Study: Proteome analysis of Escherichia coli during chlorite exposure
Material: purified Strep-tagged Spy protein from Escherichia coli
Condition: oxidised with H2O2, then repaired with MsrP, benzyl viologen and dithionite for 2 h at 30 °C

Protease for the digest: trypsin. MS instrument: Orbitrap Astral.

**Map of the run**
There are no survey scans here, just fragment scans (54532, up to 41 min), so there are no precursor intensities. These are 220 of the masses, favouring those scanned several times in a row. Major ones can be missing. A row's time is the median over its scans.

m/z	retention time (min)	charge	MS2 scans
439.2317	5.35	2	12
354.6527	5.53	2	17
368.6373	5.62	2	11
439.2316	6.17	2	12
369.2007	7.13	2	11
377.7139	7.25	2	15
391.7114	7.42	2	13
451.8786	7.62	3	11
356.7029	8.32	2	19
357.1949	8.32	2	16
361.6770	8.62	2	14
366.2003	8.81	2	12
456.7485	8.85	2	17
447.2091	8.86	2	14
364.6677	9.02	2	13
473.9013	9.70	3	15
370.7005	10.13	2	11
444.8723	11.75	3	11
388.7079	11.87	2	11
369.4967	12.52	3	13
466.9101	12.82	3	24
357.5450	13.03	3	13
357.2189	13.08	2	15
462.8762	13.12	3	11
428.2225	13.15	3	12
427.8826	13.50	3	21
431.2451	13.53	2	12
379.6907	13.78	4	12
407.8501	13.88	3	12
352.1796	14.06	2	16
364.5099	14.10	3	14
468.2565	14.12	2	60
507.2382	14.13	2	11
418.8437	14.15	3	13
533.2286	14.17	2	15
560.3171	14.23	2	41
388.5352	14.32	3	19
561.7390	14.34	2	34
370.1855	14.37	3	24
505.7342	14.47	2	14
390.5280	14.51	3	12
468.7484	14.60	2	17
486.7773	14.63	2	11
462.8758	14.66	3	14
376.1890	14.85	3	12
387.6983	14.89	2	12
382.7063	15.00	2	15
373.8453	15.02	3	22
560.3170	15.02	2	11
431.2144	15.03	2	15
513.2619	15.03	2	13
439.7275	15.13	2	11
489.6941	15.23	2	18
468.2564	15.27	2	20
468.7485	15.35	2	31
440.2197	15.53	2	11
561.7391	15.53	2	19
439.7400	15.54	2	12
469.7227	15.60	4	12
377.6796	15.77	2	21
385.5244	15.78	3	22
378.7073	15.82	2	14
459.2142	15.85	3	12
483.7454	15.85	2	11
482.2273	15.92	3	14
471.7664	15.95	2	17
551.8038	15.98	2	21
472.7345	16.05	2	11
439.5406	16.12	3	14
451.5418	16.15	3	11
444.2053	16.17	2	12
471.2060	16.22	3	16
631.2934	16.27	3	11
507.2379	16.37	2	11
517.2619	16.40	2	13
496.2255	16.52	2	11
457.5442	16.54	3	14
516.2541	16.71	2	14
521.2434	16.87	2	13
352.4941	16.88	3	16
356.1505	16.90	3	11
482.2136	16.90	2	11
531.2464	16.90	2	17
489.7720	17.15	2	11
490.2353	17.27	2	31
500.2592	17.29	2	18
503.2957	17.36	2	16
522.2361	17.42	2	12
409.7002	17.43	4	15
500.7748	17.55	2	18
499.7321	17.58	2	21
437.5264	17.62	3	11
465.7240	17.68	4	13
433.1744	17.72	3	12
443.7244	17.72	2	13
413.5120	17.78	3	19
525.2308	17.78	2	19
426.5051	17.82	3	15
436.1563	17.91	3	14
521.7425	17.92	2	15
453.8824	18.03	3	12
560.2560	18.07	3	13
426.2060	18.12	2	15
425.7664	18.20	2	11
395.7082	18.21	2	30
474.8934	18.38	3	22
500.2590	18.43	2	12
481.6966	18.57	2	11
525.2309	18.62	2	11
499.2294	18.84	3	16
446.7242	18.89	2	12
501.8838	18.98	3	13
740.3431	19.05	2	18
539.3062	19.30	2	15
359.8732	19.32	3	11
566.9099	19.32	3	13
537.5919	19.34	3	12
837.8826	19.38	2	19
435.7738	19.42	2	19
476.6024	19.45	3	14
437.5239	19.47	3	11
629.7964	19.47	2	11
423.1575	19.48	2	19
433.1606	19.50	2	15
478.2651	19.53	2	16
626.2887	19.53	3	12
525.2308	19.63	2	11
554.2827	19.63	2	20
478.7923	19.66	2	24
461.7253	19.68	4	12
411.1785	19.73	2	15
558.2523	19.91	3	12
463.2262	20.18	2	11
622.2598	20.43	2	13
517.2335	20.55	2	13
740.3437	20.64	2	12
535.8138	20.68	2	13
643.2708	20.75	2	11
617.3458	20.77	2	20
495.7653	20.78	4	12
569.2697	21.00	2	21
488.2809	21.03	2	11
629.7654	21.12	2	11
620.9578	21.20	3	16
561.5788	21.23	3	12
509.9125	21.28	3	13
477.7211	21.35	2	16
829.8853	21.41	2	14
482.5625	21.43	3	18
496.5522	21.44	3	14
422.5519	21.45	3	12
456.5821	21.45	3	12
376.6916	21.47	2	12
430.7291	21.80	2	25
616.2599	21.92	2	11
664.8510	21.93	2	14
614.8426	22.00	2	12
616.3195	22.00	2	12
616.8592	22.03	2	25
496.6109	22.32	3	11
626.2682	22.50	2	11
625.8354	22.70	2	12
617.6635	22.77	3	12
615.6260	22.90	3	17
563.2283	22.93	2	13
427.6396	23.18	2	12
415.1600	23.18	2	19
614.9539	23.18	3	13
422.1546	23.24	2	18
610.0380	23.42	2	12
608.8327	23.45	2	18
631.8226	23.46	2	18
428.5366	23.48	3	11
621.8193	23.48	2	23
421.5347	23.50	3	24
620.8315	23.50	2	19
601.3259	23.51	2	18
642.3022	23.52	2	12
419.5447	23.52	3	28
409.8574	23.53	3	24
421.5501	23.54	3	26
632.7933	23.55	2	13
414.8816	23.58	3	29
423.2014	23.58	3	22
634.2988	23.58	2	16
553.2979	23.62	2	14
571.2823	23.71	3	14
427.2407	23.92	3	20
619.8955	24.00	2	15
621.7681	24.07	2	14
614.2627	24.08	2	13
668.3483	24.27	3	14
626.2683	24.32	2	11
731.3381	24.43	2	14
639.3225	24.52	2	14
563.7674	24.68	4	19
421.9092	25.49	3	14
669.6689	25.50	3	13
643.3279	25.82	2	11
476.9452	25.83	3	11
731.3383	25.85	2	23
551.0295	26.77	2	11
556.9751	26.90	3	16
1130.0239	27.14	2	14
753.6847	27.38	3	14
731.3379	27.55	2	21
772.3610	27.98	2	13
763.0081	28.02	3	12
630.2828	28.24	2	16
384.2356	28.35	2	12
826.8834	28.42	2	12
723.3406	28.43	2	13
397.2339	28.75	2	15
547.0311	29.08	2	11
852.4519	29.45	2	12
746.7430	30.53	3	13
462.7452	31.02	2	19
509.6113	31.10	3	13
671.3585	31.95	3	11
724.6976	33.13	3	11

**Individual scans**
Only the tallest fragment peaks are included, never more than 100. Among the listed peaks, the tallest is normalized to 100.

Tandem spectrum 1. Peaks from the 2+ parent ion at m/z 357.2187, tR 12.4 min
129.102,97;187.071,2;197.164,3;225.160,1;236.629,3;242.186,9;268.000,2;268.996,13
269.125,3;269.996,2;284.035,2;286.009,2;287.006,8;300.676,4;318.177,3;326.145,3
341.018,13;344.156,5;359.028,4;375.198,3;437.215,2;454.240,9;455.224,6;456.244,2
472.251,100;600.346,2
Candidate: IKPGNGK, probability 98%
From: Small ribosomal subunit protein uS9 (rpsI, P0A7X5)
Annotation: y3 = 318.177, y4 = 375.198, y5 = 472.251, y5^2 = 236.629, y6 = 600.346, y6^2 = 300.676, b2 = 242.186, y1-18 = 129.102, y5-17 = 455.224, b2-17 = 225.160, internal PGN = 269.125, internal PGNG = 326.145

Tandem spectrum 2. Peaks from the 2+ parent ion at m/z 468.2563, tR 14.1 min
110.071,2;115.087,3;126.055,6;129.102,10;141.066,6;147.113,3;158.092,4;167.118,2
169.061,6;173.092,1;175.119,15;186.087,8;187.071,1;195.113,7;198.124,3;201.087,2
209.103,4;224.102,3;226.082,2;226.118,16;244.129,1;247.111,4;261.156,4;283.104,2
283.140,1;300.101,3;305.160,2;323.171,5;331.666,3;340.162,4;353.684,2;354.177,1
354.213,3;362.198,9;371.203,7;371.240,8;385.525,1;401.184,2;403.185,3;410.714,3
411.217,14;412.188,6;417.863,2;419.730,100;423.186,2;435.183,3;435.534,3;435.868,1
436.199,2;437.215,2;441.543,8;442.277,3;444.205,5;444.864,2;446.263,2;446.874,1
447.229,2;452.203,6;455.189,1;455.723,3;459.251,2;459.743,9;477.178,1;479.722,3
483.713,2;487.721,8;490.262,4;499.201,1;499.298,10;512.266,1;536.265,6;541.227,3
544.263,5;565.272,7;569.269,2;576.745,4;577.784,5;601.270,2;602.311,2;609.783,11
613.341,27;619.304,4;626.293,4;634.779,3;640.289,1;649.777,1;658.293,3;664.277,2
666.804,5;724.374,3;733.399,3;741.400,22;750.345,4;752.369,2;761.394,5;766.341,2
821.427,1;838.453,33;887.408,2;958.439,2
Candidate: PPQNGAPVR, probability 99%
From: Protein-methionine-sulfoxide reductase catalytic subunit MsrP (msrP, P76342)
Annotation: y1 = 175.119, y3 = 371.240, y4 = 442.277, y5 = 499.298, y6 = 613.341, y7 = 741.400, y7^2 = 371.203, y8 = 838.453, y8^2 = 419.730, b2 = 195.113, b3 = 323.171, b4 = 437.215, b6 = 565.272, b8 = 761.394, y1-17 = 158.092, y3-17 = 354.213, y7-17 = 724.374, y8-17 = 821.427, y8-17^2 = 411.217, b3-18 = 305.160, a2 = 167.118, a8 = 733.399, parent-18^2 = 459.251, parent-17^2 = 459.743, internal PQ-28 = 198.124, internal PQ = 226.118, internal PQN = 340.162

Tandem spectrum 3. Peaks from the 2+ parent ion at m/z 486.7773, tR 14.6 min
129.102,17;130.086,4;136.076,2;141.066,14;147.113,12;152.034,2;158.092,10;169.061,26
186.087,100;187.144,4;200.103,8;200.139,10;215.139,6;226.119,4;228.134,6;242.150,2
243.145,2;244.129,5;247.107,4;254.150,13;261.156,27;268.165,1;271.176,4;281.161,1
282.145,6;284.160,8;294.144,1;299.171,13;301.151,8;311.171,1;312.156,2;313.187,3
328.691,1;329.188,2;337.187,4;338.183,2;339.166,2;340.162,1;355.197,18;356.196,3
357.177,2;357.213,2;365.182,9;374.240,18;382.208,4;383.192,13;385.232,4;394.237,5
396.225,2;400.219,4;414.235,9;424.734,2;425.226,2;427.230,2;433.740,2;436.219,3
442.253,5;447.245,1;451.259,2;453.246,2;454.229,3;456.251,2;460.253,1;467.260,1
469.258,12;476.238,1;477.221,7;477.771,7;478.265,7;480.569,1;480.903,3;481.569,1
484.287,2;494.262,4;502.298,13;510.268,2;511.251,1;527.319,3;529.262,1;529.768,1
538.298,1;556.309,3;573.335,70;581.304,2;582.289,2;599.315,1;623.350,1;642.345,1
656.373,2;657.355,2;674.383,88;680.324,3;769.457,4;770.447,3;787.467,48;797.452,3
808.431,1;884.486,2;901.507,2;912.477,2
Candidate: ANLTAQINK, probability 99%
From: Small ribosomal subunit protein bS20 (rpsT, P0A7U9)
Annotation: y1 = 147.113, y2 = 261.156, y3 = 374.240, y4 = 502.298, y5 = 573.335, y6 = 674.383, y7 = 787.467, y7^2 = 394.237, y8 = 901.507, y8^2 = 451.259, b2 = 186.087, b3 = 299.171, b4 = 400.219, b6 = 599.315, y1-18 = 129.102, y1-17 = 130.086, y2-18 = 243.145, y2-17 = 244.129, y3-17 = 357.213, y4-18 = 484.287, y5-17 = 556.309, y6-18 = 656.373, y6-17 = 657.355, y6-18^2 = 328.691, y7-18 = 769.457, y7-17 = 770.447, y7-18^2 = 385.232, y8-17 = 884.486, y8-18^2 = 442.253, b2-17 = 169.061, b3-18 = 281.161, b3-17 = 282.145, b4-18 = 382.208, b4-17 = 383.192, b5-18 = 453.246, b5-17 = 454.229, b6-18 = 581.304, b6-17 = 582.289, b8-18 = 808.431, a2 = 158.092, a3 = 271.176, parent-18^2 = 477.771, parent-17^2 = 478.265, internal LT-28 = 187.144, internal AQ = 200.103, internal NL-28 = 200.139, internal LT = 215.139, internal NL = 228.134, internal QI = 242.150, internal TAQ = 301.151, internal AQI = 313.187, internal QIN = 356.196, internal LTAQ = 414.235, internal AQIN = 427.230

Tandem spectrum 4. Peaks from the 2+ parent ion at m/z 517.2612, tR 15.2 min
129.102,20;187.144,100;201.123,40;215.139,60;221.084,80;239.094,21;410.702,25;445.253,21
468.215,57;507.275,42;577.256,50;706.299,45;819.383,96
Candidate: TLLEGEESR, probability 90%
From: Keratin, type II cytoskeletal 1 (KRT1, P04264, Homo sapiens) (or a close relative), a common contaminant
Annotation: y5 = 577.256, y6 = 706.299, y7 = 819.383, b2 = 215.139, a2 = 187.144

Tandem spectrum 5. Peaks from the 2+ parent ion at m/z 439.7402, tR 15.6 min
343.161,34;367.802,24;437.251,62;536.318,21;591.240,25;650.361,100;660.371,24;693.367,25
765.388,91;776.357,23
Candidate: LDNVVYR, probability 99%
From: Small ribosomal subunit protein uS4 (rpsD, P0A7W0)
Annotation: y3 = 437.251, y4 = 536.318, y5 = 650.361, y6 = 765.388, b3 = 343.161

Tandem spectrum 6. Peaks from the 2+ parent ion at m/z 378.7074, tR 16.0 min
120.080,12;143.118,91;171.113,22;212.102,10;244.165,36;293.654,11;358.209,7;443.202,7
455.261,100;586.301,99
Candidate: GLMPNPK, probability 99%
From: Large ribosomal subunit protein uL1 (rplA, P0A7L2)
Annotation: y2 = 244.165, y3 = 358.209, y4 = 455.261, y5 = 586.301, y5^2 = 293.654, b2 = 171.113, a2 = 143.118, internal PN = 212.102

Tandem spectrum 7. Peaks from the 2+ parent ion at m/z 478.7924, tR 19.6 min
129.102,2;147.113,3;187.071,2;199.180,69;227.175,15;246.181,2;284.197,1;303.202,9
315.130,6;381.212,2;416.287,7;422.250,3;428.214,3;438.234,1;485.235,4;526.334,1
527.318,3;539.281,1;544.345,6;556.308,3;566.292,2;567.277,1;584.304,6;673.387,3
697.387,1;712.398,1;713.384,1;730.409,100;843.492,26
Candidate: IIGEQLGVK, probability 99%
From: Acyl carrier protein (acpP, P0A6B0)
Annotation: y1 = 147.113, y2 = 246.181, y3 = 303.202, y4 = 416.287, y5 = 544.345, y6 = 673.387, y7 = 730.409, y8 = 843.492, y8^2 = 422.250, b2 = 227.175, b3 = 284.197, y1-18 = 129.102, y5-17 = 527.318, y7-18 = 712.398, y7-17 = 713.384, a2 = 199.180, internal GE = 187.071, internal GEQ = 315.130, internal IGEQ = 428.214

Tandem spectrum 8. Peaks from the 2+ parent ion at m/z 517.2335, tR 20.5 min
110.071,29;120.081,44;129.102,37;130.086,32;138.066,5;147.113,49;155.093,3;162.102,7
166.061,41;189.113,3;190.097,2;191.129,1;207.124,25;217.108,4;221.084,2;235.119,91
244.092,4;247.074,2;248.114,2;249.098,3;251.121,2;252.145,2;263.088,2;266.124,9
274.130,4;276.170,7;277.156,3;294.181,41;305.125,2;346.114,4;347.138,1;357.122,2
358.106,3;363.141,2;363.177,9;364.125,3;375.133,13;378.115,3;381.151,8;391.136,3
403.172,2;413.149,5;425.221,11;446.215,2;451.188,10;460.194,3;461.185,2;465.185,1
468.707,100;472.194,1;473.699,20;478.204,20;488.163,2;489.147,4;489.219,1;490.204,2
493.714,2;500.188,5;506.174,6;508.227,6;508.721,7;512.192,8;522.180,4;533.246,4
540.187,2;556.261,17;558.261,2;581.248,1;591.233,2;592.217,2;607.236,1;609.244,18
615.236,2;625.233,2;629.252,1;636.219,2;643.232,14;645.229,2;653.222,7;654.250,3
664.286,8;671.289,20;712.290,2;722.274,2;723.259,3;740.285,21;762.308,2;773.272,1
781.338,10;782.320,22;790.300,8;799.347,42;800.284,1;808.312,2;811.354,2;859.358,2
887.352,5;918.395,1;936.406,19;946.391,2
Candidate: PHQDMMFK, probability 99%
From: Periplasmic chaperone Spy (spy, P77754)
Annotation: y1 = 147.113, y2 = 294.181, y3 = 425.221, y4 = 556.261, y5 = 671.289, y6 = 799.347, y7 = 936.406, y7^2 = 468.707, b2 = 235.119, b3 = 363.177, b4 = 478.204, b5 = 609.244, b5^2 = 305.125, b6 = 740.285, b7 = 887.352, y1-18 = 129.102, y1-17 = 130.086, y2-18 = 276.170, y2-17 = 277.156, y6-18 = 781.338, y6-17 = 782.320, y7-18 = 918.395, b2-18 = 217.108, b4-18 = 460.194, b5-18 = 591.233, b5-17 = 592.217, b6-18 = 722.274, b6-17 = 723.259, a2 = 207.124, a5 = 581.248, a6 = 712.290, a7 = 859.358, parent-18^2 = 508.227, parent-17^2 = 508.721, internal QD = 244.092, internal DM = 247.074, internal MM = 263.088, internal HQ = 266.124, internal QDM = 375.133, internal DMM = 378.115, internal HQD = 381.151, internal QDMM = 506.174, internal HQDM = 512.192, immonium H = 110.071, immonium F = 120.081

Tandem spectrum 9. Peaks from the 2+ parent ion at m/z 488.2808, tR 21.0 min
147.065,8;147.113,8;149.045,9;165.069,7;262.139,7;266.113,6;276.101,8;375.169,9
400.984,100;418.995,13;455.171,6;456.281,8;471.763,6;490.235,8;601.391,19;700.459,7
Candidate: M[+15.9949]QVILLDK, probability 99%
From: Large ribosomal subunit protein bL9 (rplI, P0A7R3)
Annotation: y1 = 147.113, y2 = 262.139, y5 = 601.391, y6 = 700.459, b2 = 276.101, b3 = 375.169, parent-64^2 = 456.281

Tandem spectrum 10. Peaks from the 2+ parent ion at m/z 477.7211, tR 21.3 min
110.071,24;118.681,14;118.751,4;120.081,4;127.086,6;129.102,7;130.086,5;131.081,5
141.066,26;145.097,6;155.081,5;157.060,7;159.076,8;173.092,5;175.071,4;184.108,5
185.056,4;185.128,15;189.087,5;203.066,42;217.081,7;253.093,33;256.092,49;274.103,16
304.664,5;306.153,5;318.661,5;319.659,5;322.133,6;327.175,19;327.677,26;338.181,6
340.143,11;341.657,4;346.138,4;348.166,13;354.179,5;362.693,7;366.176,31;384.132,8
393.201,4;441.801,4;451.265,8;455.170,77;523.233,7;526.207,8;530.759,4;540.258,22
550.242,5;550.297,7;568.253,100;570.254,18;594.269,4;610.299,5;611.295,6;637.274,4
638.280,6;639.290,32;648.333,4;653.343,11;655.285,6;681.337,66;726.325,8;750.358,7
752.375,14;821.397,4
Candidate: ESGLFDMR, probability 95%
From: 4-hydroxy-tetrahydrodipicolinate reductase (dapB, P04036)
Annotation: y4 = 568.253, y5 = 681.337, b2 = 217.081, b3 = 274.103, y4-18 = 550.242, b3-18 = 256.092, a2 = 189.087, immonium F = 120.081

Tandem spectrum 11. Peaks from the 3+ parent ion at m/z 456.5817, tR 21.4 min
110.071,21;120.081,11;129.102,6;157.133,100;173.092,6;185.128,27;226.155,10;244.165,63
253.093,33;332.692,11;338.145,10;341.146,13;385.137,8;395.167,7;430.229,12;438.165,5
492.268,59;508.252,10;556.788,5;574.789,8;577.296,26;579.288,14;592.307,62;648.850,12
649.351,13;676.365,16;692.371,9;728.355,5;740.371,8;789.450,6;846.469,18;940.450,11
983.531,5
Candidate: ALAEHGIVFGEPK, probability 99%
From: Dihydrolipoyl dehydrogenase (lpdA, P0A9P2)
Annotation: y2 = 244.165, y4 = 430.229, y5 = 577.296, y6 = 676.365, y7 = 789.450, y8 = 846.469, y9 = 983.531, y9^2 = 492.268, y10^2 = 556.788, y11^2 = 592.307, y12^2 = 648.850, b2 = 185.128, b6 = 579.288, b7 = 692.371, y1-18 = 129.102, y2-18 = 226.155, a2 = 157.133, internal AEH = 338.145, internal AEHG = 395.167, immonium H = 110.071, immonium F = 120.081, y12^2 iso1 = 649.351

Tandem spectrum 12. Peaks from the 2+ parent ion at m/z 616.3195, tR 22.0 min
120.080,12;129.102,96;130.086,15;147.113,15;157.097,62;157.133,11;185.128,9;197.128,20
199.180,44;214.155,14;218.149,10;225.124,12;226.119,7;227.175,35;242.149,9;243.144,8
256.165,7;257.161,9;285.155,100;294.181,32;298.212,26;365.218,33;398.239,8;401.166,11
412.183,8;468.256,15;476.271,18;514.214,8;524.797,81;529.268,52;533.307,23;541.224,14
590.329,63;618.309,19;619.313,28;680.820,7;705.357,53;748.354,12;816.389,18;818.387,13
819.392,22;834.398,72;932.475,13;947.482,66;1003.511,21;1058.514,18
Candidate: GVQLEDGPAAFK, probability 99%
From: Ribosomal large subunit pseudouridine synthase B (rluB, Q8X4Q8)
Annotation: y1 = 147.113, y2 = 294.181, y3 = 365.218, y5 = 533.307, y6 = 590.329, y7 = 705.357, y8 = 834.398, y9 = 947.482, b2 = 157.097, b3 = 285.155, b4 = 398.239, y1-17 = 130.086, y8-18 = 816.389, y10-17 = 1058.514, y10-18^2 = 529.268, a2 = 129.102, a3 = 257.161, internal QL-28 = 214.155, internal GPA = 226.119, internal QL = 242.149, immonium F = 120.080

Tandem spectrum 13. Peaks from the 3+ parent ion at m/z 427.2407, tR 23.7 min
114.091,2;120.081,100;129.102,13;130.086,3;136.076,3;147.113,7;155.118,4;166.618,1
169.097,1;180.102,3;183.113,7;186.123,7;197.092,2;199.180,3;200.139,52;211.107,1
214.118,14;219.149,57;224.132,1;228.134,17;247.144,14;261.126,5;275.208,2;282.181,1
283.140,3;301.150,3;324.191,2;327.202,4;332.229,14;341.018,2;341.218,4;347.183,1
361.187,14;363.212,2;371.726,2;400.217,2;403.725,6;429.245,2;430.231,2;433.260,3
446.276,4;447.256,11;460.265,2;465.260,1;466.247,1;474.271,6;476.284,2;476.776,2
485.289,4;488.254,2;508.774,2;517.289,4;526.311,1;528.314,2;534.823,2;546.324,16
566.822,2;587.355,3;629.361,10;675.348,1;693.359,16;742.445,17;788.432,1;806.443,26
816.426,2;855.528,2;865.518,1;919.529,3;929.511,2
Candidate: FVNILM[+15.9949]VDGKK, probability 99%
From: Small ribosomal subunit protein uS7 (rpsG, P66607)
Annotation: y1 = 147.113, y2 = 275.208, y3 = 332.229, y3^2 = 166.618, y4 = 447.256, y4^2 = 224.132, y5 = 546.324, y6 = 693.359, y6^2 = 347.183, y7 = 806.443, y7^2 = 403.725, y8 = 919.529, y8^2 = 460.265, y9^2 = 517.289, y10^2 = 566.822, b2 = 247.144, b3 = 361.187, b4 = 474.271, b5 = 587.355, y1-18 = 129.102, y1-17 = 130.086, y4-18 = 429.245, y4-17 = 430.231, y5-18 = 528.314, y6-64 = 629.361, y6-18 = 675.348, y7-64 = 742.445, y7-18 = 788.432, y7-64^2 = 371.726, y8-64 = 855.528, y9-64^2 = 485.289, y9-17^2 = 508.774, y10-64^2 = 534.823, b7-17 = 816.426, a2 = 219.149, a4 = 446.276, internal GK = 186.123, internal NI-28 = 200.139, internal VN = 214.118, internal NI = 228.134, internal LM[+15.9949] = 261.126, internal DGK = 301.150, internal VNI = 327.202, internal NIL = 341.218, internal VDGK = 400.217, internal NILM[+15.9949] = 488.254, immonium F = 120.081

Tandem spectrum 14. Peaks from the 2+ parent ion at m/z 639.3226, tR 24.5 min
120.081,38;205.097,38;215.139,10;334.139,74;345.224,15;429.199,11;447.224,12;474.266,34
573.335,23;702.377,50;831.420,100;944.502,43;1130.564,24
Candidate: FGEIEEVELGR, probability 99%
From: Dihydrolipoyllysine-residue acetyltransferase component of pyruvate dehydrogenase complex (aceF, P06959)
Annotation: y3 = 345.224, y4 = 474.266, y5 = 573.335, y6 = 702.377, y7 = 831.420, y8 = 944.502, y10 = 1130.564, b2 = 205.097, b3 = 334.139, b4 = 447.224, internal GEIE = 429.199, immonium F = 120.081

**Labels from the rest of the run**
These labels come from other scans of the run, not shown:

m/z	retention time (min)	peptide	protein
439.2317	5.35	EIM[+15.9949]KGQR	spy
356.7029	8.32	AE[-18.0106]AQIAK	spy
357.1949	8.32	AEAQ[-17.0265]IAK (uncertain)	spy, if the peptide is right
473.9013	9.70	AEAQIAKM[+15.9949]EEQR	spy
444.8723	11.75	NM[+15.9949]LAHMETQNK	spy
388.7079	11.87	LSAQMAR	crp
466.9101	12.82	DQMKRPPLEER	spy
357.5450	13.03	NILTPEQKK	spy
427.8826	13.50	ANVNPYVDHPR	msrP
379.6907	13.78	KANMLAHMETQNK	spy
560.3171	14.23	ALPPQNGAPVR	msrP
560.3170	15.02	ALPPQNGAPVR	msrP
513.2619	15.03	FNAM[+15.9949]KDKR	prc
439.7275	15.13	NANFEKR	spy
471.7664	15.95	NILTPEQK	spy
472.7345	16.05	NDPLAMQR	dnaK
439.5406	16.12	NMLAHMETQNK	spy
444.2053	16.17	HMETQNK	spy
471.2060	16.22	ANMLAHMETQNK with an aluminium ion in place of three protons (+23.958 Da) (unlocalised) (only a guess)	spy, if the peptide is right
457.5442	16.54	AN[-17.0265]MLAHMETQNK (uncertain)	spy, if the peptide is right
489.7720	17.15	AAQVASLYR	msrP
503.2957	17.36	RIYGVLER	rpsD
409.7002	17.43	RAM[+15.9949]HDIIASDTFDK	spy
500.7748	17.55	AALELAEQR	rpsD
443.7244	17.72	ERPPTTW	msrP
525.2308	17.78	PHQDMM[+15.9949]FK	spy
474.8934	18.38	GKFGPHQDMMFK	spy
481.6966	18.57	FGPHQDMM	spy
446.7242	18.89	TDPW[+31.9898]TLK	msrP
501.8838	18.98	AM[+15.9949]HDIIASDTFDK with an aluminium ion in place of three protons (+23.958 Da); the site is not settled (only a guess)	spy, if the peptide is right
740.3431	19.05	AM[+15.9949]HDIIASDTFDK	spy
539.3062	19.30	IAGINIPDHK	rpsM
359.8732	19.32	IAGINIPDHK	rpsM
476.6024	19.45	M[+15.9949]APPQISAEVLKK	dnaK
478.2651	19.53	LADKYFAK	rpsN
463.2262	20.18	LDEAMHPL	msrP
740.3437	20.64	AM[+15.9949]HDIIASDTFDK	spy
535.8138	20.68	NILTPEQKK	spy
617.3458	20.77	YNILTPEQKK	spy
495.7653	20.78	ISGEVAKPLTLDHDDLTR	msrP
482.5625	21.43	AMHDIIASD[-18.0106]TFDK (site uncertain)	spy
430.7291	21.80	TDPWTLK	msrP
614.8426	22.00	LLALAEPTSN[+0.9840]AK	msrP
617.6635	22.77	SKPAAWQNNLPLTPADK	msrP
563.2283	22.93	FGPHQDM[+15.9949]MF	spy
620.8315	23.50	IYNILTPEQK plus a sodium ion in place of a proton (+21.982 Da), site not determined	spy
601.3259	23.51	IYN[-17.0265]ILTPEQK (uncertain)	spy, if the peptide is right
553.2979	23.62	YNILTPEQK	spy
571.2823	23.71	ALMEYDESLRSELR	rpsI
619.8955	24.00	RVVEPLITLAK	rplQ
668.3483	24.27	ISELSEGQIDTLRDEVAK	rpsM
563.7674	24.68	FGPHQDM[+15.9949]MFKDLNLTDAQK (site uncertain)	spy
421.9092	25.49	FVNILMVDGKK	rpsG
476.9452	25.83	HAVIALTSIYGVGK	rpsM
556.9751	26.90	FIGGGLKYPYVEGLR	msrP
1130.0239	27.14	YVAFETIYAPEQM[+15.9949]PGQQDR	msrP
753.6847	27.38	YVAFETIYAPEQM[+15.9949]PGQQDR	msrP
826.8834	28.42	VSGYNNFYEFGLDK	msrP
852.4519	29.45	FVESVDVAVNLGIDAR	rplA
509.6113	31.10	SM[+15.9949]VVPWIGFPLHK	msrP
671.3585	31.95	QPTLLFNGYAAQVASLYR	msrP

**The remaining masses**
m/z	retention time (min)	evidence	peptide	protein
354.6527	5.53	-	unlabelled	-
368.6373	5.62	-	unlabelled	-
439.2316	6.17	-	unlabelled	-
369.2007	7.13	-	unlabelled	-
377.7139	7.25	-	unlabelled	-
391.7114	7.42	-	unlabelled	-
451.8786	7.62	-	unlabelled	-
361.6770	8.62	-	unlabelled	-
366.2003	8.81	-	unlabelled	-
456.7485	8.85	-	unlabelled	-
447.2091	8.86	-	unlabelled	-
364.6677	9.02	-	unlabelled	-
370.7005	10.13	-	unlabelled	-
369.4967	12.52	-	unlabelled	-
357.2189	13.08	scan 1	IKPGNGK	rpsI
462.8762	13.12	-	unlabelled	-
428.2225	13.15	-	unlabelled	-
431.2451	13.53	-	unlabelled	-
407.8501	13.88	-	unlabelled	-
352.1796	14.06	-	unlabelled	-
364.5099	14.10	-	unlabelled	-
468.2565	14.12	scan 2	PPQNGAPVR	msrP
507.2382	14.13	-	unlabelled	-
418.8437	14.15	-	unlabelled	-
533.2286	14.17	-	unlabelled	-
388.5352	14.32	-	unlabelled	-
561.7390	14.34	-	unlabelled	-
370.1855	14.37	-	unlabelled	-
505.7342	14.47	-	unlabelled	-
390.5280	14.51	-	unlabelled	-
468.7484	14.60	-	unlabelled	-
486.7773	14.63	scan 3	ANLTAQINK	rpsT
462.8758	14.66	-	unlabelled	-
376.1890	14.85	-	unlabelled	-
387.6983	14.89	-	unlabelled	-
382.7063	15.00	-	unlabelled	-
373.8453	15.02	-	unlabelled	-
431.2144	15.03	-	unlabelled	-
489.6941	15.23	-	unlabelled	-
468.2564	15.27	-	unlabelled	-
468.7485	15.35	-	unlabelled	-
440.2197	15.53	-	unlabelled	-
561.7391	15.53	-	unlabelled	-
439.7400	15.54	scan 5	LDNVVYR	rpsD
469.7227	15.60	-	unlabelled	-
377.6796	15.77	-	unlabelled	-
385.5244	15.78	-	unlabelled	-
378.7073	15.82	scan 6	GLMPNPK	rplA
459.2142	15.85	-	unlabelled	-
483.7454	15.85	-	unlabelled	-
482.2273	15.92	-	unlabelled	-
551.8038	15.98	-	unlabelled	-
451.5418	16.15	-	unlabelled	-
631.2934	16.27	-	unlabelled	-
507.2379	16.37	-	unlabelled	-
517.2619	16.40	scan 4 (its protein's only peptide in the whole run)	TLLEGEESR	KRT1 of Homo sapiens (or a close relative), a contaminant (rests on one peptide)
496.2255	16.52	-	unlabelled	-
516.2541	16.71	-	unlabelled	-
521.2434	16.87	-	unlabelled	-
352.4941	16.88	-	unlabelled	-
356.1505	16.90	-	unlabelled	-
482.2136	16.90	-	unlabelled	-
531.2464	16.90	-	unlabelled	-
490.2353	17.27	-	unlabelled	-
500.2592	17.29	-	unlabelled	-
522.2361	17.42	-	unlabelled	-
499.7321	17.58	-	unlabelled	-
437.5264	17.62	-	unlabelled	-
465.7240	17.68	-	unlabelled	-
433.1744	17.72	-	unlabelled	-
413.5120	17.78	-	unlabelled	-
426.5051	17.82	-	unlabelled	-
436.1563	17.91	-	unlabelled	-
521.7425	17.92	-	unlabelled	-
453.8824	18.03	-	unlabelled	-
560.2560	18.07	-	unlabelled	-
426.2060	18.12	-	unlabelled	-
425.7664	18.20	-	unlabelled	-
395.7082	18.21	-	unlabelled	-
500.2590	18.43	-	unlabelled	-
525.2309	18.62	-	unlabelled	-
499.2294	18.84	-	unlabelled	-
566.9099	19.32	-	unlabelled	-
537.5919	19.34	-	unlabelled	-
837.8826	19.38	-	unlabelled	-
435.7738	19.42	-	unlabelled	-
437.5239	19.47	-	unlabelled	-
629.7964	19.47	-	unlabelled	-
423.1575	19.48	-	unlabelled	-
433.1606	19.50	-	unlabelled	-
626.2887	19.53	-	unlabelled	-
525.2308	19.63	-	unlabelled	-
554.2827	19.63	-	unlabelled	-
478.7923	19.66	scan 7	IIGEQLGVK	acpP
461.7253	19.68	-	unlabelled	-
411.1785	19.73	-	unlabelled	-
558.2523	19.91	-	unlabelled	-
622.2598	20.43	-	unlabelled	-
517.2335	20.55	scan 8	PHQDMMFK	spy
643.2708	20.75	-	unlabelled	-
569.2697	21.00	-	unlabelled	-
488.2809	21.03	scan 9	M[+15.9949]QVILLDK	rplI
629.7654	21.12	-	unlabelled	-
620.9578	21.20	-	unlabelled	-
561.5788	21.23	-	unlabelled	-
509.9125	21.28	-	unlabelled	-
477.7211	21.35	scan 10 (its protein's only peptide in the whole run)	ESGLFDMR	dapB (rests on one peptide)
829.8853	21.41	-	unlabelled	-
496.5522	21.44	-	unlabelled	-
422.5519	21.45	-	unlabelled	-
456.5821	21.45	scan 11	ALAEHGIVFGEPK	lpdA
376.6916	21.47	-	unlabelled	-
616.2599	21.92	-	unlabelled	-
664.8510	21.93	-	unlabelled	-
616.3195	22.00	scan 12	GVQLEDGPAAFK	rluB
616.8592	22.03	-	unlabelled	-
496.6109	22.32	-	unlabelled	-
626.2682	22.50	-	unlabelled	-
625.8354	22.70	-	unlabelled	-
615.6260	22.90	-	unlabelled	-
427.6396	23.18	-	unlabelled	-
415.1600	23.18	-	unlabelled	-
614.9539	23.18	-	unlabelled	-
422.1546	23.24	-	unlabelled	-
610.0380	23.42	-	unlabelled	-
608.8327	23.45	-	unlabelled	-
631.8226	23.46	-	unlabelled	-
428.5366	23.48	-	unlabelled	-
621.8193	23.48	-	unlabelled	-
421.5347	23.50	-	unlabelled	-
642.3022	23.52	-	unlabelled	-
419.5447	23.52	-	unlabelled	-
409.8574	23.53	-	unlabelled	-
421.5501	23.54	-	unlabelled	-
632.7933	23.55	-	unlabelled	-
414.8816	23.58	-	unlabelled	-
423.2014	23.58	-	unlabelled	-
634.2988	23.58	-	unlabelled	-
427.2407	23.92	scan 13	FVNILM[+15.9949]VDGKK	rpsG
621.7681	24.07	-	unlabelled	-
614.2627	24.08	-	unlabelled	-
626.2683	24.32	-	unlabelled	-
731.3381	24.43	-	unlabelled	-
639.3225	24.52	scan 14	FGEIEEVELGR	aceF
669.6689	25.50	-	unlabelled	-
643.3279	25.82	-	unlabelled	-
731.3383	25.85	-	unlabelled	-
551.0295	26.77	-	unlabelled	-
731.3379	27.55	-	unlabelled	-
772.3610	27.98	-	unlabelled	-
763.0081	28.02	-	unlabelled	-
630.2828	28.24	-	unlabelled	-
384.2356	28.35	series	likely a PEG-type polymer or detergent, one of a series 44.026 Da apart in neutral mass	-
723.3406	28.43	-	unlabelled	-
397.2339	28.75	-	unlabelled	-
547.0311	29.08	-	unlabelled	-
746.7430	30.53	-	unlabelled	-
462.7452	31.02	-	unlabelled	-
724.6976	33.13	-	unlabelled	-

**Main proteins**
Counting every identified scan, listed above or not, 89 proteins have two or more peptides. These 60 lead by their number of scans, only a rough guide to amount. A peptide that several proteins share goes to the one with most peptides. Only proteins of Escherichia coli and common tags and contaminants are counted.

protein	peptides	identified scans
Periplasmic chaperone Spy (spy, P77754)	72	2172
Protein-methionine-sulfoxide reductase catalytic subunit MsrP (msrP, P76342)	82	391
Dihydrolipoyllysine-residue acetyltransferase component of pyruvate dehydrogenase complex (aceF, P06959)	41	89
Small ribosomal subunit protein uS4 (rpsD, P0A7W0)	15	76
Chaperone protein DnaK (dnaK, P0A6Z0)	30	68
Small ribosomal subunit protein uS7 (rpsG, P66607)	21	63
Small ribosomal subunit protein uS3 (rpsC, P0A7V5)	21	61
Small ribosomal subunit protein uS13 (rpsM, P0A7T1)	14	56
Small ribosomal subunit protein uS9 (rpsI, P0A7X5)	12	49
Dihydrolipoyl dehydrogenase (lpdA, P0A9P2)	20	48
Large ribosomal subunit protein uL1 (rplA, P0A7L2)	13	43
Large ribosomal subunit protein uL2 (rplB, P60424)	12	38
Small ribosomal subunit protein uS5 (rpsE, P0A7W3)	14	36
Large ribosomal subunit protein uL3 (rplC, P60440)	9	32
Dihydrolipoyllysine-residue succinyltransferase component of 2-oxoglutarate dehydrogenase complex (sucB, P0AFG7)	12	31
Large ribosomal subunit protein bL17 (rplQ, P0AG46)	7	29
Small ribosomal subunit protein uS14 (rpsN, P0AG61)	6	24
Large ribosomal subunit protein uL13 (rplM, P0AA12)	6	23
Small ribosomal subunit protein bS6 (rpsF, P0A4D1)	5	23
cAMP-activated global transcriptional regulator CRP (crp, P0ACK0)	8	21
Ribosomal large subunit pseudouridine synthase B (rluB, Q8X4Q8)	7	21
Small ribosomal subunit protein uS8 (rpsH, P0A7W9)	6	21
Large ribosomal subunit protein uL15 (rplO, P02413)	8	18
Large ribosomal subunit protein bL21 (rplU, P0AG49)	5	18
Large ribosomal subunit protein bL20 (rplT, P0A7L5)	7	16
Large ribosomal subunit protein uL23 (rplW, P0ADZ2)	6	16
Large ribosomal subunit protein bL19 (rplS, P0A7K8)	7	14
Large ribosomal subunit protein uL24 (rplX, P60625)	7	14
Small ribosomal subunit protein bS20 (rpsT, P0A7U9)	5	14
Acyl carrier protein (acpP, P0A6B0)	4	14
Small ribosomal subunit protein bS1 (rpsA, P0AG69)	10	13
Large ribosomal subunit protein uL6 (rplF, P0AG57)	6	12
Large ribosomal subunit protein bL9 (rplI, P0A7R3)	6	12
DNA-directed RNA polymerase subunit alpha (rpoA, P0A7Z6)	5	12
Large ribosomal subunit protein uL18 (rplR, P0C020)	5	12
Tryptophanase (tnaA, P0A853)	7	11
Ribosomal large subunit pseudouridine synthase C (rluC, P0AA39)	7	10
Ribonuclease R (rnr, P21499)	6	10
Integration host factor subunit alpha (ihfA, P0A6X9)	5	10
Small ribosomal subunit protein uS11 (rpsK, P0A7S1)	5	10
Small ribosomal subunit protein bS21 (rpsU, P68681)	4	10
Albumin (ALB, P02769, Bos taurus), a common contaminant	4	10
Small ribosomal subunit protein uS19 (rpsS, P0A7U5)	3	10
Trypsin (P00761, Sus scrofa), a common contaminant	3	10
Small ribosomal subunit protein bS16 (rpsP, P0A7T5)	5	9
Small ribosomal subunit protein bS18 (rpsR, P0A7T9)	5	9
Large ribosomal subunit protein uL22 (rplV, P61177)	4	9
SsrA-binding protein (smpB, P0A834)	2	9
Small ribosomal subunit protein uS10 (rpsJ, P0A7R7)	4	8
ATP-dependent RNA helicase SrmB (srmB, P21507)	5	7
Large ribosomal subunit protein uL4 (rplD, P60725)	4	7
GTPase ObgE/CgtA (obgE, P42641)	4	7
Tail-specific protease (prc, P23865)	2	7
DNA-directed RNA polymerase subunit beta (rpoB, P0A8V4)	5	6
Integration host factor subunit beta (ihfB, P0A6Y3)	4	6
Transcription termination factor Rho (rho, P0AG32)	3	6
DNA-binding protein HU-beta (hupB, P0ACF6)	3	6
tRNA (guanine-N(7)-)-methyltransferase (trmB, P0A8I6)	4	5
Chaperonin GroEL (groEL, P0A6F7)	3	5
FKBP-type peptidyl-prolyl cis-trans isomerase SlyD (slyD, P0A9L1)	3	5